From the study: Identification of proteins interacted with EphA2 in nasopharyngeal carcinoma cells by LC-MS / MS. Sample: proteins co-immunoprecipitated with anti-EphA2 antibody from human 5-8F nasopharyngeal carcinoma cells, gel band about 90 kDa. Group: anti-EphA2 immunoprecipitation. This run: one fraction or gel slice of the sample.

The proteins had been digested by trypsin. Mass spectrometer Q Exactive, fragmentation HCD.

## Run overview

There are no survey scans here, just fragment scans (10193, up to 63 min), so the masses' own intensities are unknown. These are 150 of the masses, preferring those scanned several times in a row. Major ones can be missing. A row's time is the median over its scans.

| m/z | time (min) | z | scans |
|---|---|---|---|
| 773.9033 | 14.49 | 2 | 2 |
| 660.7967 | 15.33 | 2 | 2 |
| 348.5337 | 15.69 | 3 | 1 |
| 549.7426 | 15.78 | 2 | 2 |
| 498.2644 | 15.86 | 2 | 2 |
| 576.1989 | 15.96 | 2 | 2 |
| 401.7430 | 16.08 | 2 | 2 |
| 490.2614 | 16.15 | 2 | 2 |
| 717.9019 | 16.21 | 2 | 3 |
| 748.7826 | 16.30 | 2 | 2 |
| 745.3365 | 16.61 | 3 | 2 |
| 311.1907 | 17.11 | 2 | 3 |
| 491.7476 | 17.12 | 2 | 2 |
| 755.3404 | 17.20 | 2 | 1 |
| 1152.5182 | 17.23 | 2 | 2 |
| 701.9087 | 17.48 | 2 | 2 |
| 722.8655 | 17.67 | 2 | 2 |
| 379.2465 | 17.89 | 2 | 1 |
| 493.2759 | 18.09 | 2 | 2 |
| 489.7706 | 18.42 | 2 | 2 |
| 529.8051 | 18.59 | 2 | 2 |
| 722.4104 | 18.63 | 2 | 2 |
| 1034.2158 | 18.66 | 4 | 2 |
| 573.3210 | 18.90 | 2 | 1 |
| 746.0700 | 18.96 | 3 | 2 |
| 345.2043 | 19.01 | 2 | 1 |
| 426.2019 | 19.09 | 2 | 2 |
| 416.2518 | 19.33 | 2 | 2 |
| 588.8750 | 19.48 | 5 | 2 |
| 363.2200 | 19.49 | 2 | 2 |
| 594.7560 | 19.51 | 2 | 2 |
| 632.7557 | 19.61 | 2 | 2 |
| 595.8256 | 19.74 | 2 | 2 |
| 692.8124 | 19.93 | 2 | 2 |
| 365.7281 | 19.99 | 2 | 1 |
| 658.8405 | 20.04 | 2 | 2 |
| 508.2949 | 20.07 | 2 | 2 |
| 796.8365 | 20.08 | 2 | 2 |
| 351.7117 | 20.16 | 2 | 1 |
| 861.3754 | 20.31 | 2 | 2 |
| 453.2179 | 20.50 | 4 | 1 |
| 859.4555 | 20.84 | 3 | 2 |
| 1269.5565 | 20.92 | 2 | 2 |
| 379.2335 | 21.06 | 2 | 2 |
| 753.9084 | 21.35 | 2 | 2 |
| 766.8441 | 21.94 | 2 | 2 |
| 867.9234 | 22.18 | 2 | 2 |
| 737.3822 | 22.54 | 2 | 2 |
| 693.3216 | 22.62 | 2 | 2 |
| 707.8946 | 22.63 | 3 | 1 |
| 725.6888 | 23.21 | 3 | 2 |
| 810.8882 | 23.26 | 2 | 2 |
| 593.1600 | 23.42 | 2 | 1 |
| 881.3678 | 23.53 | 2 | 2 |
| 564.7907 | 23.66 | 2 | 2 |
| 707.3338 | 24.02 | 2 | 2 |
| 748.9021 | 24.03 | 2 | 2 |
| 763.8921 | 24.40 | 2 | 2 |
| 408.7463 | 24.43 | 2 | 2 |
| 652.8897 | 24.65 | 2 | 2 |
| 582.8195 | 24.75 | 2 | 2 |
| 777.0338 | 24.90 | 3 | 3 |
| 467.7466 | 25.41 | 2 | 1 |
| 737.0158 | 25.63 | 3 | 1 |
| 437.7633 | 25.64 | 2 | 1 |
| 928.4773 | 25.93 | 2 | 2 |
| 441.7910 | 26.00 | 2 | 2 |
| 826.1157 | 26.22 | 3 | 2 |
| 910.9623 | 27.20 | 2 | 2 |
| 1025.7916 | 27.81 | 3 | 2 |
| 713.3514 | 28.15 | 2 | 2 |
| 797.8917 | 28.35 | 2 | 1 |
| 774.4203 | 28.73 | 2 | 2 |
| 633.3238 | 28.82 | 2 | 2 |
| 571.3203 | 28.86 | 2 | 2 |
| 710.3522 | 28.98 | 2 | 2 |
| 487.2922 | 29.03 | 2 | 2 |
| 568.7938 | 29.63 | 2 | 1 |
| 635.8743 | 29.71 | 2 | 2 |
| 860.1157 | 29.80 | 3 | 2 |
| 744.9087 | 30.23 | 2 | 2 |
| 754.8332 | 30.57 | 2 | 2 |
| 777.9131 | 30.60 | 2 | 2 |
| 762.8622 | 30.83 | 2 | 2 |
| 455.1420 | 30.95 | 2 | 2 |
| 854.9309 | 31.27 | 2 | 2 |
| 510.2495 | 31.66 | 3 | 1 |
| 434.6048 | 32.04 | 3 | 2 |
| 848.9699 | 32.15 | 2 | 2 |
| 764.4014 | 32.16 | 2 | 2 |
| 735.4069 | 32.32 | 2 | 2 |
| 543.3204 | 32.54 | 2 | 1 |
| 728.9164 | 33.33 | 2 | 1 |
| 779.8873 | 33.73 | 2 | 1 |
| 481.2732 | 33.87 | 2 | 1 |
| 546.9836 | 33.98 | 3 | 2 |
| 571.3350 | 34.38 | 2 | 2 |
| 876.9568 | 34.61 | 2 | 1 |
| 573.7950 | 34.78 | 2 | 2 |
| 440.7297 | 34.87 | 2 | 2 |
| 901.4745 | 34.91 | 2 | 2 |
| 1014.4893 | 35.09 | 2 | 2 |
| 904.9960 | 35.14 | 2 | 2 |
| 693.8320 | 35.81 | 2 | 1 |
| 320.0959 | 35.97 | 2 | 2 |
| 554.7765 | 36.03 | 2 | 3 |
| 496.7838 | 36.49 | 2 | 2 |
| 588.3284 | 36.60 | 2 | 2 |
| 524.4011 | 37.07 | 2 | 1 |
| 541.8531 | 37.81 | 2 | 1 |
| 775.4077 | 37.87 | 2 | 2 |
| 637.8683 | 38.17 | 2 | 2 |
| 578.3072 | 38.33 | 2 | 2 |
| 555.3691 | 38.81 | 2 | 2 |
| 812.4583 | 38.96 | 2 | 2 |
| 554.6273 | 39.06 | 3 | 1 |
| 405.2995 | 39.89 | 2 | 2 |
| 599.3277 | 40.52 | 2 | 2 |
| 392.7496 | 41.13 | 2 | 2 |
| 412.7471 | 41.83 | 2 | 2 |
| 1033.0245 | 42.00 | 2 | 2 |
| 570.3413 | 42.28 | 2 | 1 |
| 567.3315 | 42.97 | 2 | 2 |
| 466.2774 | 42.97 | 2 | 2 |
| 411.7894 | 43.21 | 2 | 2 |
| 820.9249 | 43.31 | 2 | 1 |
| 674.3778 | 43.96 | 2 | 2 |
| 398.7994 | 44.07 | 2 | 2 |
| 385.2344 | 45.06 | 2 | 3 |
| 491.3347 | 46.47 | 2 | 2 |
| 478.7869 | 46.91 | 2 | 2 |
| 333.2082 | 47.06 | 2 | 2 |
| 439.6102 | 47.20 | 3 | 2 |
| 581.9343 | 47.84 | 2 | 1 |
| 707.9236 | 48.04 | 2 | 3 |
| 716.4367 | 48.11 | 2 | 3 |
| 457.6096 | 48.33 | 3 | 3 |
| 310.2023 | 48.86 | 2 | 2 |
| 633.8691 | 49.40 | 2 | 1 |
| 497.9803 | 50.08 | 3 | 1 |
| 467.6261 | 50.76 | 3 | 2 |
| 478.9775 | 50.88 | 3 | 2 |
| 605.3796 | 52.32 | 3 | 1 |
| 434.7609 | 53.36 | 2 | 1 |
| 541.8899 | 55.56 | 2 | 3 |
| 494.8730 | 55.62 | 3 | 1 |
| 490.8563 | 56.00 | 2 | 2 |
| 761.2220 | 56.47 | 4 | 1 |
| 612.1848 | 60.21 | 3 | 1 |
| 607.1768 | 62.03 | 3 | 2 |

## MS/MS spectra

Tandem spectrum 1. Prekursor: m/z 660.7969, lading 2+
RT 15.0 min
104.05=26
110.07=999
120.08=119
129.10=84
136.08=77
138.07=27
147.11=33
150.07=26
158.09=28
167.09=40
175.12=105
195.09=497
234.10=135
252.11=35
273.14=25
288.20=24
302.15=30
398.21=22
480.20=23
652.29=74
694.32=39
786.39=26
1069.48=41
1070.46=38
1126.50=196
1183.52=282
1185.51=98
Sequence: HGGGGGGFGGGGFGSR - good
Protein: Keratin, type II cytoskeletal 2 epidermal (KRT2, P35908) (or a close relative), a common contaminant
Peak annotations: imm(H) = 110.07, imm(F) = 120.08, y1-NH3 = 158.09, a2 = 167.09, y1 = 175.12, b2 = 195.09, b3-H2O = 234.10, b3 = 252.11, y3-NH3 = 302.15, b7 = 480.20, y8 = 694.32, y13 = 1069.48, y14 = 1126.50, y15 = 1183.52

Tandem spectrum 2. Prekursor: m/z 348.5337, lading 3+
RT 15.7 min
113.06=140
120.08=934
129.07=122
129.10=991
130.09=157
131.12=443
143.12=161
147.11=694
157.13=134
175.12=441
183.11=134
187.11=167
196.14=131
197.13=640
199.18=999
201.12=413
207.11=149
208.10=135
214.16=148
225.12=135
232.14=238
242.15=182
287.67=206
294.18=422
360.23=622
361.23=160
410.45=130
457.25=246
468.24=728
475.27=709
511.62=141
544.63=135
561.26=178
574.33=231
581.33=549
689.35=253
Sequence: LQIDVDGRK - firm
Protein: RNA cytosine C(5)-methyltransferase NSUN2 (NSUN2, Q08J23)
Peak annotations: y1-H2O = 129.10, y1-NH3 = 130.09, y1 = 147.11, a2 = 214.16, b2-NH3 = 225.12, b2 = 242.15, y5++ = 287.67, y3 = 360.23, y4-H2O = 457.25, y5 = 574.33, y6 = 689.35

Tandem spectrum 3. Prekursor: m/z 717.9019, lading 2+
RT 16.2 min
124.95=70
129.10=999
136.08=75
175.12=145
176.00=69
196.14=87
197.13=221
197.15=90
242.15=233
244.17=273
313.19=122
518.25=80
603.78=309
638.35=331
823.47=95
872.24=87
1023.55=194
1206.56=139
Sequence: QLAVAEGKPPEAPK - good
Protein: Methionine--tRNA ligase, cytoplasmic (MARS1, P56192)
Peak annotations: y1-H2O = 129.10, b2 = 242.15, y2 = 244.17, b3 = 313.19, y6 = 638.35, y8 = 823.47, y10 = 1023.55

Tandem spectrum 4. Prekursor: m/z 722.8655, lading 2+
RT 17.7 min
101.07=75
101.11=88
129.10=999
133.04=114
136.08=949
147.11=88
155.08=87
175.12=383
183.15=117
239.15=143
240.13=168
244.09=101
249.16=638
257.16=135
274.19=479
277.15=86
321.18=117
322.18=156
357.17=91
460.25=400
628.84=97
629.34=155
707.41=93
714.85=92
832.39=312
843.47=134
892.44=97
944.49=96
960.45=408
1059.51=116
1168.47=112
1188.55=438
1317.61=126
Sequence: KQEVQAWDGEVR - firm
Protein: Ubiquitin carboxyl-terminal hydrolase 5 (USP5, P45974)
Peak annotations: imm(Q) = 101.07, a1 = 101.11, y1 = 175.12, b2-H2O = 239.15, b2-NH3 = 240.13, b2 = 257.16, y2 = 274.19, internal QEV = 357.17, y4 = 460.25, y7 = 832.39, y8 = 960.45, y9 = 1059.51, y10 = 1188.55

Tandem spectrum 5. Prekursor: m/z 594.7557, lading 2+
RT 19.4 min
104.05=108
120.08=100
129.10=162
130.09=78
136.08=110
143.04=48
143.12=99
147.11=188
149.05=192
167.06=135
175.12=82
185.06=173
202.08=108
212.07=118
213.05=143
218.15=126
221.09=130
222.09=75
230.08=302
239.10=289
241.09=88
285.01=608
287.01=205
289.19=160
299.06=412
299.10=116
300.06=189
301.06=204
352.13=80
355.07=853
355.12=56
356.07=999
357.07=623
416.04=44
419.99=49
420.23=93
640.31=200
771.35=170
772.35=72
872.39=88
Sequence: DNSTMGYMAAK - firm
Protein: Heat shock protein HSP 90-alpha (HSP90AA1, P07900)
Peak annotations: imm(M) = 104.05, y1-H2O = 129.10, y1-NH3 = 130.09, imm(Y) = 136.08, y1 = 147.11, a2 = 202.08, b2-H2O = 212.07, b2-NH3 = 213.05, y2 = 218.15, b2 = 230.08, y3 = 289.19, b3-H2O = 299.10, internal MGY = 352.13, y4 = 420.23, y6 = 640.31, y7 = 771.35, y8 = 872.39

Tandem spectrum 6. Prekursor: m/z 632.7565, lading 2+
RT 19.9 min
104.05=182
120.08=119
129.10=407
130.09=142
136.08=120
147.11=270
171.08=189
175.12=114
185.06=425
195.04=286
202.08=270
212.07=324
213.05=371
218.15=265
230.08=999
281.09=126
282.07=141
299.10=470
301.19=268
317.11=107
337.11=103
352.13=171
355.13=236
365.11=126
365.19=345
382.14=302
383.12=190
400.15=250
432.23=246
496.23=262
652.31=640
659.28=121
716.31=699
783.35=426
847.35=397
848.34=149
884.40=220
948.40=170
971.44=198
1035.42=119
Sequence: DNSTMGYMM(+15.99)AK - good / DNSTMGYM(+15.99)MAK - speculative
Protein: Heat shock protein HSP 90-beta (HSP90AB1, P08238) (or a close relative)
Peak annotations under the best match: imm(M) = 104.05, y1-H2O = 129.10, y1-NH3 = 130.09, imm(Y) = 136.08, y1 = 147.11, a2 = 202.08, b2-H2O = 212.07, b2-NH3 = 213.05, y2 = 218.15, b2 = 230.08, b3-H2O = 299.10, y3-CH4SO = 301.19, b3 = 317.11, internal MGY = 352.13, y3 = 365.19, b4-H2O = 400.15, y4-CH4SO = 432.23, y4 = 496.23, y6-CH4SO = 652.31, y5 = 659.28, y6 = 716.31, y7-CH4SO = 783.35, y7 = 847.35, y8-CH4SO = 884.40, y8 = 948.40, y9-CH4SO = 971.44

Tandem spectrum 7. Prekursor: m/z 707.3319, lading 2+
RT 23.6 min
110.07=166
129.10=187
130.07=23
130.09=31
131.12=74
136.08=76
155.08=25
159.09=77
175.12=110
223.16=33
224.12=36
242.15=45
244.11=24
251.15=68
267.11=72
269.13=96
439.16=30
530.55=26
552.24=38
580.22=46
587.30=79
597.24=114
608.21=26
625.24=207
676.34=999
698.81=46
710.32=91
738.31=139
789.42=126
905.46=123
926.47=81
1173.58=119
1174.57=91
Sequence: WGDEHIPGSPYR - good
Protein: Filamin-A (FLNA, P21333)
Peak annotations: imm(H) = 110.07, imm(Y) = 136.08, internal PG = 155.08, imm(W) = 159.09, y1 = 175.12, internal HI-CO = 223.16, b2 = 244.11, internal HI = 251.15, internal EH = 267.11, internal GDEH = 439.16, a5 = 597.24, b5 = 625.24, y6 = 676.34, p-NH3++ = 698.81, a6 = 710.32, b6 = 738.31, y7 = 789.42, y8 = 926.47

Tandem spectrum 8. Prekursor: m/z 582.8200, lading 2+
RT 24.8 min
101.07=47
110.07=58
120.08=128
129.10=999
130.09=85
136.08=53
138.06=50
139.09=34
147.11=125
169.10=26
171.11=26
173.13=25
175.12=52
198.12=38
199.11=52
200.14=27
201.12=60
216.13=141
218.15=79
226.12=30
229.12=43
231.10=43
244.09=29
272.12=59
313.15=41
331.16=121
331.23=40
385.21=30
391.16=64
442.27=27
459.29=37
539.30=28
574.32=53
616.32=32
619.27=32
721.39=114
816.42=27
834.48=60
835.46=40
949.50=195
Sequence: SKDIFDQLAK - firm
Protein: DNA replication licensing factor MCM3 (MCM3, P25205)
Peak annotations: imm(Q) = 101.07, imm(F) = 120.08, y1-H2O = 129.10, y1-NH3 = 130.09, y1 = 147.11, b2-H2O = 198.12, b2-NH3 = 199.11, y2-H2O = 200.14, y2-NH3 = 201.12, b2 = 216.13, y2 = 218.15, internal DI = 229.12, internal DQ = 244.09, b3-H2O = 313.15, b3 = 331.16, y3 = 331.23, internal FDQ = 391.16, y4-NH3 = 442.27, y4 = 459.29, y9++ = 539.30, y5 = 574.32, y6 = 721.39, y7 = 834.48, y8 = 949.50

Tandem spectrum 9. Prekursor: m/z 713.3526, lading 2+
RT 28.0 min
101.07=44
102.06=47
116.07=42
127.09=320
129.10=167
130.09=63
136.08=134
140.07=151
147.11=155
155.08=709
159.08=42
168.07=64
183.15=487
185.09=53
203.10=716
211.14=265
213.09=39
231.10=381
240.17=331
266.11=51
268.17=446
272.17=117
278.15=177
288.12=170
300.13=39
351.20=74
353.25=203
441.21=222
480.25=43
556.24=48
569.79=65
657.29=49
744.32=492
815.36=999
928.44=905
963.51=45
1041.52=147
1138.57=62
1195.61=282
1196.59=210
Sequence: ETGDPGGQLVLAGDP - fair
Protein: Helicase MOV-10 (MOV10, Q9HCE1), if the peptide is right
Peak annotations: imm(Q) = 101.07, a1 = 102.06, y1 = 116.07, a2 = 203.10, b2-H2O = 213.09, b2 = 231.10, b3 = 288.12, b12 = 1138.57

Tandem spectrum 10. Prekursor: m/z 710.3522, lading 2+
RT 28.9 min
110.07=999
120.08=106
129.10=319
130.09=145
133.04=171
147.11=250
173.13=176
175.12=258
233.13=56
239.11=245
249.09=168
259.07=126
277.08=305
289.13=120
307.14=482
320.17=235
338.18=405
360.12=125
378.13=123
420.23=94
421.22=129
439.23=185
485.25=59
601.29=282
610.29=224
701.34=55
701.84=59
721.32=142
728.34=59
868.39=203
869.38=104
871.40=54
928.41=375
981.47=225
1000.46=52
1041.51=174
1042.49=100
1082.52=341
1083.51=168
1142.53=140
Sequence: SLHTLFGDELC(+57.02)K - firm
Protein: Albumin (ALB, P02769, Bos taurus), a common contaminant
Peak annotations: imm(H) = 110.07, imm(F) = 120.08, y1-H2O = 129.10, y1-NH3 = 130.09, imm(C(cam)) = 133.04, y1 = 147.11, a2 = 173.13, internal HT = 239.11, y2-H2O = 289.13, y2 = 307.14, b3-H2O = 320.17, b3 = 338.18, y3 = 420.23, b4-H2O = 421.22, b4 = 439.23, y10-H2O++ = 601.29, y10++ = 610.29, p-H2O++ = 701.34, p-NH3++ = 701.84, y6 = 721.32, y7 = 868.39, y8 = 981.47, b9 = 1000.46, y9 = 1082.52

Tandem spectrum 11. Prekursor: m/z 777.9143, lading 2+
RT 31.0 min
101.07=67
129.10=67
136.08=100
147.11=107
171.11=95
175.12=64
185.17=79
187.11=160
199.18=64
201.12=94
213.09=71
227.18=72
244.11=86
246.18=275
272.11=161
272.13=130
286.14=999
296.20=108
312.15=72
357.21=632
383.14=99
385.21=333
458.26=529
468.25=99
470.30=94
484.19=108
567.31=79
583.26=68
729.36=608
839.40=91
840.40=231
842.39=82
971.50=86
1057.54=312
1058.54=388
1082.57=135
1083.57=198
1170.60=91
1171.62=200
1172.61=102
Sequence: LGDVISIQPC(+71.04)PDVK - fair
Protein: Transitional endoplasmic reticulum ATPase (VCP, P55072), if the peptide is right
Peak annotations: imm(Q) = 101.07, y1-H2O = 129.10, y1 = 147.11, b2 = 171.11, internal IS = 201.12, internal PD = 213.09, internal PC(+71.04)-CO = 244.11, y2 = 246.18, internal PC(+71.04) = 272.11, b3 = 286.14, internal PDV = 312.15, a4 = 357.21, b4 = 385.21, y4 = 458.26, internal PC(+71.04)PD = 484.19, b6-H2O = 567.31, internal PC(+71.04)PDV = 583.26, y6 = 729.36, y7-H2O = 839.40, y7-NH3 = 840.40, y9 = 1057.54, y9 isotope = 1058.54

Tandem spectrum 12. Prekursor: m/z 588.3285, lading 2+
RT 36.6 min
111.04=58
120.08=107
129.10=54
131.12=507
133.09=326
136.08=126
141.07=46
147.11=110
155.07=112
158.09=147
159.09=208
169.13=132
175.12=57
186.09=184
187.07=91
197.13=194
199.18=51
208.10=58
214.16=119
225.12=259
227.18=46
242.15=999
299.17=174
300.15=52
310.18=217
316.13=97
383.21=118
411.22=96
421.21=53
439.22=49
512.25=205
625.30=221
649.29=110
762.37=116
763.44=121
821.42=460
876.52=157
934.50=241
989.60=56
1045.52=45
Sequence: LQLPVWEYK - firm
Protein: ATP-dependent RNA helicase DHX15 (DHX15, O43143)
Peak annotations: y1-H2O = 129.10, imm(Y) = 136.08, y1 = 147.11, imm(W) = 159.09, internal PV-CO = 169.13, internal PV = 197.13, a2 = 214.16, b2-NH3 = 225.12, b2 = 242.15, y2 = 310.18, internal WE = 316.13, internal PVW = 383.21, y6++ = 411.22, y3-H2O = 421.21, y3 = 439.22, internal PVWE = 512.25, y4 = 625.30, y6 = 821.42, y7 = 934.50

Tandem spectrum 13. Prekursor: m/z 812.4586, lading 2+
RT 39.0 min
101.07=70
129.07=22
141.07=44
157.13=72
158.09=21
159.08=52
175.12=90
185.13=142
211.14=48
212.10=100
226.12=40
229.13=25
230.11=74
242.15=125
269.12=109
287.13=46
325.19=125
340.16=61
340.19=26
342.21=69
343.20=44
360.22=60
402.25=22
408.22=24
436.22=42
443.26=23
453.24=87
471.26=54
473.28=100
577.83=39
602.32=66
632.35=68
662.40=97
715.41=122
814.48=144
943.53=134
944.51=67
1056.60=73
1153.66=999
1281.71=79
Sequence: LAGTQPLEVLEAVQR - firm
Protein: Ubiquitin-like modifier-activating enzyme 1 (UBA1, P22314)
Peak annotations: imm(Q) = 101.07, internal AG = 129.07, internal GT-H2O = 141.07, a2 = 157.13, y1-NH3 = 158.09, internal GT = 159.08, y1 = 175.12, b2 = 185.13, internal PL = 211.14, internal TQ-H2O = 212.10, internal QP = 226.12, internal TQ = 230.11, b3 = 242.15, internal GTQ-H2O = 269.12, internal GTQ = 287.13, b4-H2O = 325.19, b4 = 343.20, y3 = 402.25, a5 = 443.26, b5-H2O = 453.24, b5 = 471.26, y4 = 473.28, y5 = 602.32, y11-H2O++ = 632.35, y6 = 715.41, y7 = 814.48, y8 = 943.53, y9 = 1056.60, y10 = 1153.66, y11 = 1281.71

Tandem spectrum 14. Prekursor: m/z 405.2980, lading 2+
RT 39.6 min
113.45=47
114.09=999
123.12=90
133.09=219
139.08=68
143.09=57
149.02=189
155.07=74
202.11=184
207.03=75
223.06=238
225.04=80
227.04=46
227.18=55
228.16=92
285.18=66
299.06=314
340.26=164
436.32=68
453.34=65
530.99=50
Sequence: ILLLIPK - fair
Protein: Interleukin-23 receptor (IL23R, Q5VWK5), if the peptide is right
Peak annotations: b2 = 227.18, b3 = 340.26, b4 = 453.34

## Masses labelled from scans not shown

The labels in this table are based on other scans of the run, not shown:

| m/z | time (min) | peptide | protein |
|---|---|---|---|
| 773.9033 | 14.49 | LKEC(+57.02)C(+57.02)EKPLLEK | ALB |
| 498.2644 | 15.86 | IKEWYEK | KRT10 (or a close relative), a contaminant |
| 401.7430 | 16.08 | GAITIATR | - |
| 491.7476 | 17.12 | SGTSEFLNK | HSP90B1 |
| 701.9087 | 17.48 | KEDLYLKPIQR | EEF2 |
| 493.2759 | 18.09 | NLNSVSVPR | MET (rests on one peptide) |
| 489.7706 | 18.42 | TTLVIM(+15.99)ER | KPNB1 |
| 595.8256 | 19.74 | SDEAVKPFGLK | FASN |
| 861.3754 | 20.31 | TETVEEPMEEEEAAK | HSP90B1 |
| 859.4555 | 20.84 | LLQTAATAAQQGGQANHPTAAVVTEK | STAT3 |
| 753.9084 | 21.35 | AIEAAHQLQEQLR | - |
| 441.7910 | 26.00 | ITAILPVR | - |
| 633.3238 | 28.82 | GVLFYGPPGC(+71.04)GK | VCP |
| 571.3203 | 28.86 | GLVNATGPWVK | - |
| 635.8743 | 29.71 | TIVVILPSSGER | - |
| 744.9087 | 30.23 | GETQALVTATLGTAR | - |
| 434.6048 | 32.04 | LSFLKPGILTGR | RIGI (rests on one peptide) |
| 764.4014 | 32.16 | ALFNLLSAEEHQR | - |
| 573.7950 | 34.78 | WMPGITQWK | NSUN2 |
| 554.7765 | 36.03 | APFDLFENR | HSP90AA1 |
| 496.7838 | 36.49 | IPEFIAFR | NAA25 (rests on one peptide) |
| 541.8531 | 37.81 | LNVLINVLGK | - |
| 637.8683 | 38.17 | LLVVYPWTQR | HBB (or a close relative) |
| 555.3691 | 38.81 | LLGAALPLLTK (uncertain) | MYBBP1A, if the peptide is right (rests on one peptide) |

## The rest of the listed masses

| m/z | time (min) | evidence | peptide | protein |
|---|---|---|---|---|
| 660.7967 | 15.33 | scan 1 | HGGGGGGFGGGGFGSR | KRT2 (or a close relative), a contaminant |
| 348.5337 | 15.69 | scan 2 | LQIDVDGRK | NSUN2 |
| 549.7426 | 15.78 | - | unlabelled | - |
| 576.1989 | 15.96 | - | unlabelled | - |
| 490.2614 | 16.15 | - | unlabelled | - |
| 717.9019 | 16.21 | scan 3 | QLAVAEGKPPEAPK | MARS1 |
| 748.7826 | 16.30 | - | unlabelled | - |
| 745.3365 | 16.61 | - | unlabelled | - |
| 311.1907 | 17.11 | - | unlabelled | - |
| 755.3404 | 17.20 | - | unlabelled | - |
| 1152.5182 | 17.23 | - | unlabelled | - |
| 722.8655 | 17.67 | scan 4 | KQEVQAWDGEVR | USP5 |
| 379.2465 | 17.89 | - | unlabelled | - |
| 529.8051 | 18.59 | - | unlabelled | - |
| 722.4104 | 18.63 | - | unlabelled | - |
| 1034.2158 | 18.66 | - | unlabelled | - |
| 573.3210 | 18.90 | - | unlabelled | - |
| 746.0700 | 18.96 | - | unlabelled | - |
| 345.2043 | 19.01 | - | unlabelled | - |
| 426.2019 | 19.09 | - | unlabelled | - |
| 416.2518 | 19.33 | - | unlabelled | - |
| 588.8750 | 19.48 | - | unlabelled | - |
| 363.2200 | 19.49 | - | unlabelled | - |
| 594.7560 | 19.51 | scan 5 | DNSTMGYMAAK | HSP90AA1 |
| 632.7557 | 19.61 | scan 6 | DNSTMGYMM(+15.99)AK (site uncertain) | HSP90AB1 (or a close relative) |
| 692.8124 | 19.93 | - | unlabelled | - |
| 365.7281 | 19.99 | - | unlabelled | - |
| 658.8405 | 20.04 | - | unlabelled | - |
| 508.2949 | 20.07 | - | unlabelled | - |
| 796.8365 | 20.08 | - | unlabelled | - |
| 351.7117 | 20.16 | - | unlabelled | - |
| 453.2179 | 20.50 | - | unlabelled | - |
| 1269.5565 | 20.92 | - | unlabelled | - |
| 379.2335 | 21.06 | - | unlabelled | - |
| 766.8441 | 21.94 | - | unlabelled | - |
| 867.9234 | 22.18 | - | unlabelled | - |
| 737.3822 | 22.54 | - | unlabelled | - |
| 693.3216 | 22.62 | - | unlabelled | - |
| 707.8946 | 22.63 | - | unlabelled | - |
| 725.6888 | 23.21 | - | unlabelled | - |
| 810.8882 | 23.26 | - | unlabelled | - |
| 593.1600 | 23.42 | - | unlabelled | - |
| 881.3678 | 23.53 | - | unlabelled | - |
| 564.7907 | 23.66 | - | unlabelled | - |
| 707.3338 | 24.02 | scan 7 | WGDEHIPGSPYR | FLNA |
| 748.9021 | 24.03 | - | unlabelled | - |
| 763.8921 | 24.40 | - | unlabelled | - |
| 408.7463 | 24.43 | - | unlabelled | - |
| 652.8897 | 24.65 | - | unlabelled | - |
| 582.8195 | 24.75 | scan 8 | SKDIFDQLAK | MCM3 |
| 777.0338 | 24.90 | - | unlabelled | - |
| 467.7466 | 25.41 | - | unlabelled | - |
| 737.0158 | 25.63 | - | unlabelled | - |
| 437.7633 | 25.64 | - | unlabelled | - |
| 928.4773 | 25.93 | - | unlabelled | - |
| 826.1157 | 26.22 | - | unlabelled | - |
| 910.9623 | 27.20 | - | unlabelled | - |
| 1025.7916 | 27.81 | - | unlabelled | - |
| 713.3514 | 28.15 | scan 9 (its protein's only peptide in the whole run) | ETGDPGGQLVLAGDP (uncertain) | MOV10, if the peptide is right (rests on one peptide) |
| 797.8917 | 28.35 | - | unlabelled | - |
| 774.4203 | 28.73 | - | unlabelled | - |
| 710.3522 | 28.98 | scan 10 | SLHTLFGDELC(+57.02)K | ALB of Bos taurus, a contaminant |
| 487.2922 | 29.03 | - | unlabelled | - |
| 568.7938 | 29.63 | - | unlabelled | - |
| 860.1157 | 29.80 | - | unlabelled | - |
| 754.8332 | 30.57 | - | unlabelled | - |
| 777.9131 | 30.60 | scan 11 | LGDVISIQPC(+71.04)PDVK (uncertain) | VCP, if the peptide is right |
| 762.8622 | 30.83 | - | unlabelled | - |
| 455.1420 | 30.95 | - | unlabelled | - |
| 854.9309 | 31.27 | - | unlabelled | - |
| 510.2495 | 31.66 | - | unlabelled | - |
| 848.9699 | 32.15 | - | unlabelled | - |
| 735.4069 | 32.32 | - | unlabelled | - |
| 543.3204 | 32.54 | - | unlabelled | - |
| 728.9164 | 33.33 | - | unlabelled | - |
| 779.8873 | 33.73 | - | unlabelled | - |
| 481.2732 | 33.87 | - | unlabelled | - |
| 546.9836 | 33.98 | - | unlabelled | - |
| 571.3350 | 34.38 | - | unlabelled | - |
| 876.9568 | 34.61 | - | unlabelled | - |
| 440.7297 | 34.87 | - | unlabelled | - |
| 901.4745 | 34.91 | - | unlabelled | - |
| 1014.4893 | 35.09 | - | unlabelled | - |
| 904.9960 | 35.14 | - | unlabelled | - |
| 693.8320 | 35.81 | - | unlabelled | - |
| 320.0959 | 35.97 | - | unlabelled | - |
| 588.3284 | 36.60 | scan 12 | LQLPVWEYK | DHX15 |
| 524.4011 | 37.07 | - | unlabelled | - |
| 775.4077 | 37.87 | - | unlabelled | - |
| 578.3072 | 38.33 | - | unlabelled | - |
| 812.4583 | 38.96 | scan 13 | LAGTQPLEVLEAVQR | UBA1 |
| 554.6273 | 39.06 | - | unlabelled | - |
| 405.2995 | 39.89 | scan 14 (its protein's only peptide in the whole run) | ILLLIPK (uncertain) | IL23R, if the peptide is right (rests on one peptide) |
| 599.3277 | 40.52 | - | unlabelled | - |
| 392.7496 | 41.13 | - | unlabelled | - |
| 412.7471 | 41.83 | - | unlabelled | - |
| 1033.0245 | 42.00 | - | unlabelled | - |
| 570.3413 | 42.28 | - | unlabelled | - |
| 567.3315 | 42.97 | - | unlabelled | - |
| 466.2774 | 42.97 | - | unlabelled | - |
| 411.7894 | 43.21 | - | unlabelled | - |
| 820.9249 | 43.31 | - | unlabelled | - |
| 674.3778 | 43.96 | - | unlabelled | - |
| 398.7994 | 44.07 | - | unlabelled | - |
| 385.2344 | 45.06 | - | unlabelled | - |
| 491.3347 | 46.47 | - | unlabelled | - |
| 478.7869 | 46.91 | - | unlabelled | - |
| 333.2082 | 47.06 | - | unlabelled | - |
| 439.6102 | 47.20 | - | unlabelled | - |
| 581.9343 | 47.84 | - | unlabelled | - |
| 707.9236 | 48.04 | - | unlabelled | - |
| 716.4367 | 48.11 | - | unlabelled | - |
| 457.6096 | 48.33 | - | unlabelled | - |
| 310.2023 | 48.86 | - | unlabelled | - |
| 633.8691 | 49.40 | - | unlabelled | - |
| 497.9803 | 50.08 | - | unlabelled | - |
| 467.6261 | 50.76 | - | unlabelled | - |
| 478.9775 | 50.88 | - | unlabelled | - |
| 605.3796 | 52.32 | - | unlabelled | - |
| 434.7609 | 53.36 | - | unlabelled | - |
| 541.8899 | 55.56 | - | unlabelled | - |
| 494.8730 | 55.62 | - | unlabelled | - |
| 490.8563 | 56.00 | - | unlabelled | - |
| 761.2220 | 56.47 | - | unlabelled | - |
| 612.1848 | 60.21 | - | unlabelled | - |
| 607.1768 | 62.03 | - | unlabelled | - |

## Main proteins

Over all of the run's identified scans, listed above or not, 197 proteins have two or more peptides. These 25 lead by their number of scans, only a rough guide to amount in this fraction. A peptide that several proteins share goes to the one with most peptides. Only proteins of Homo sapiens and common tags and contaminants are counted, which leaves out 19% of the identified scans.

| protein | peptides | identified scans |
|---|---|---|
| Heat shock protein HSP 90-alpha (HSP90AA1, P07900) | 42 | 66 |
| Elongation factor 2 (EEF2, P13639) | 33 | 61 |
| E3 ubiquitin-protein ligase CBL (CBL, P22681) | 24 | 52 |
| Albumin (ALB, P02769, Bos taurus), a common contaminant | 34 | 49 |
| Endoplasmin (HSP90B1, P14625) | 29 | 43 |
| Alpha-actinin-4 (ACTN4, O43707) | 28 | 37 |
| Vinculin (VCL, P18206) | 30 | 35 |
| Transitional endoplasmic reticulum ATPase (VCP, P55072) | 24 | 34 |
| Heat shock protein HSP 90-beta (HSP90AB1, P08238) | 20 | 34 |
| Keratin, type II cytoskeletal 1 (KRT1, P04264), a common contaminant | 22 | 31 |
| Filamin-A (FLNA, P21333) | 26 | 29 |
| Trypsin (P00761, Sus scrofa), a common contaminant | 6 | 27 |
| Keratin, type I cytoskeletal 9 (KRT9, P35527), a common contaminant | 15 | 24 |
| Ubiquitin-like modifier-activating enzyme 1 (UBA1, P22314) | 18 | 23 |
| C-1-tetrahydrofolate synthase, cytoplasmic (MTHFD1, P11586) | 20 | 22 |
| Neutral alpha-glucosidase AB (GANAB, Q14697) | 19 | 22 |
| Amino acid transporter heavy chain SLC3A2 (SLC3A2, P08195) | 16 | 22 |
| Exportin-2 (CSE1L, P55060) | 19 | 21 |
| Keratin, type I cytoskeletal 10 (KRT10, P13645), a common contaminant | 19 | 21 |
| Staphylococcal nuclease domain-containing protein 1 (SND1, Q7KZF4) | 17 | 21 |
| Heat shock 70 kDa protein 4 (HSPA4, P34932) | 17 | 21 |
| 26S proteasome non-ATPase regulatory subunit 2 (PSMD2, Q13200) | 15 | 21 |
| Albumin (ALB, P02768) | 18 | 20 |
| Alanine--tRNA ligase, cytoplasmic (AARS1, P49588) | 15 | 19 |
| Eukaryotic translation initiation factor 3 subunit B (EIF3B, P55884) | 15 | 19 |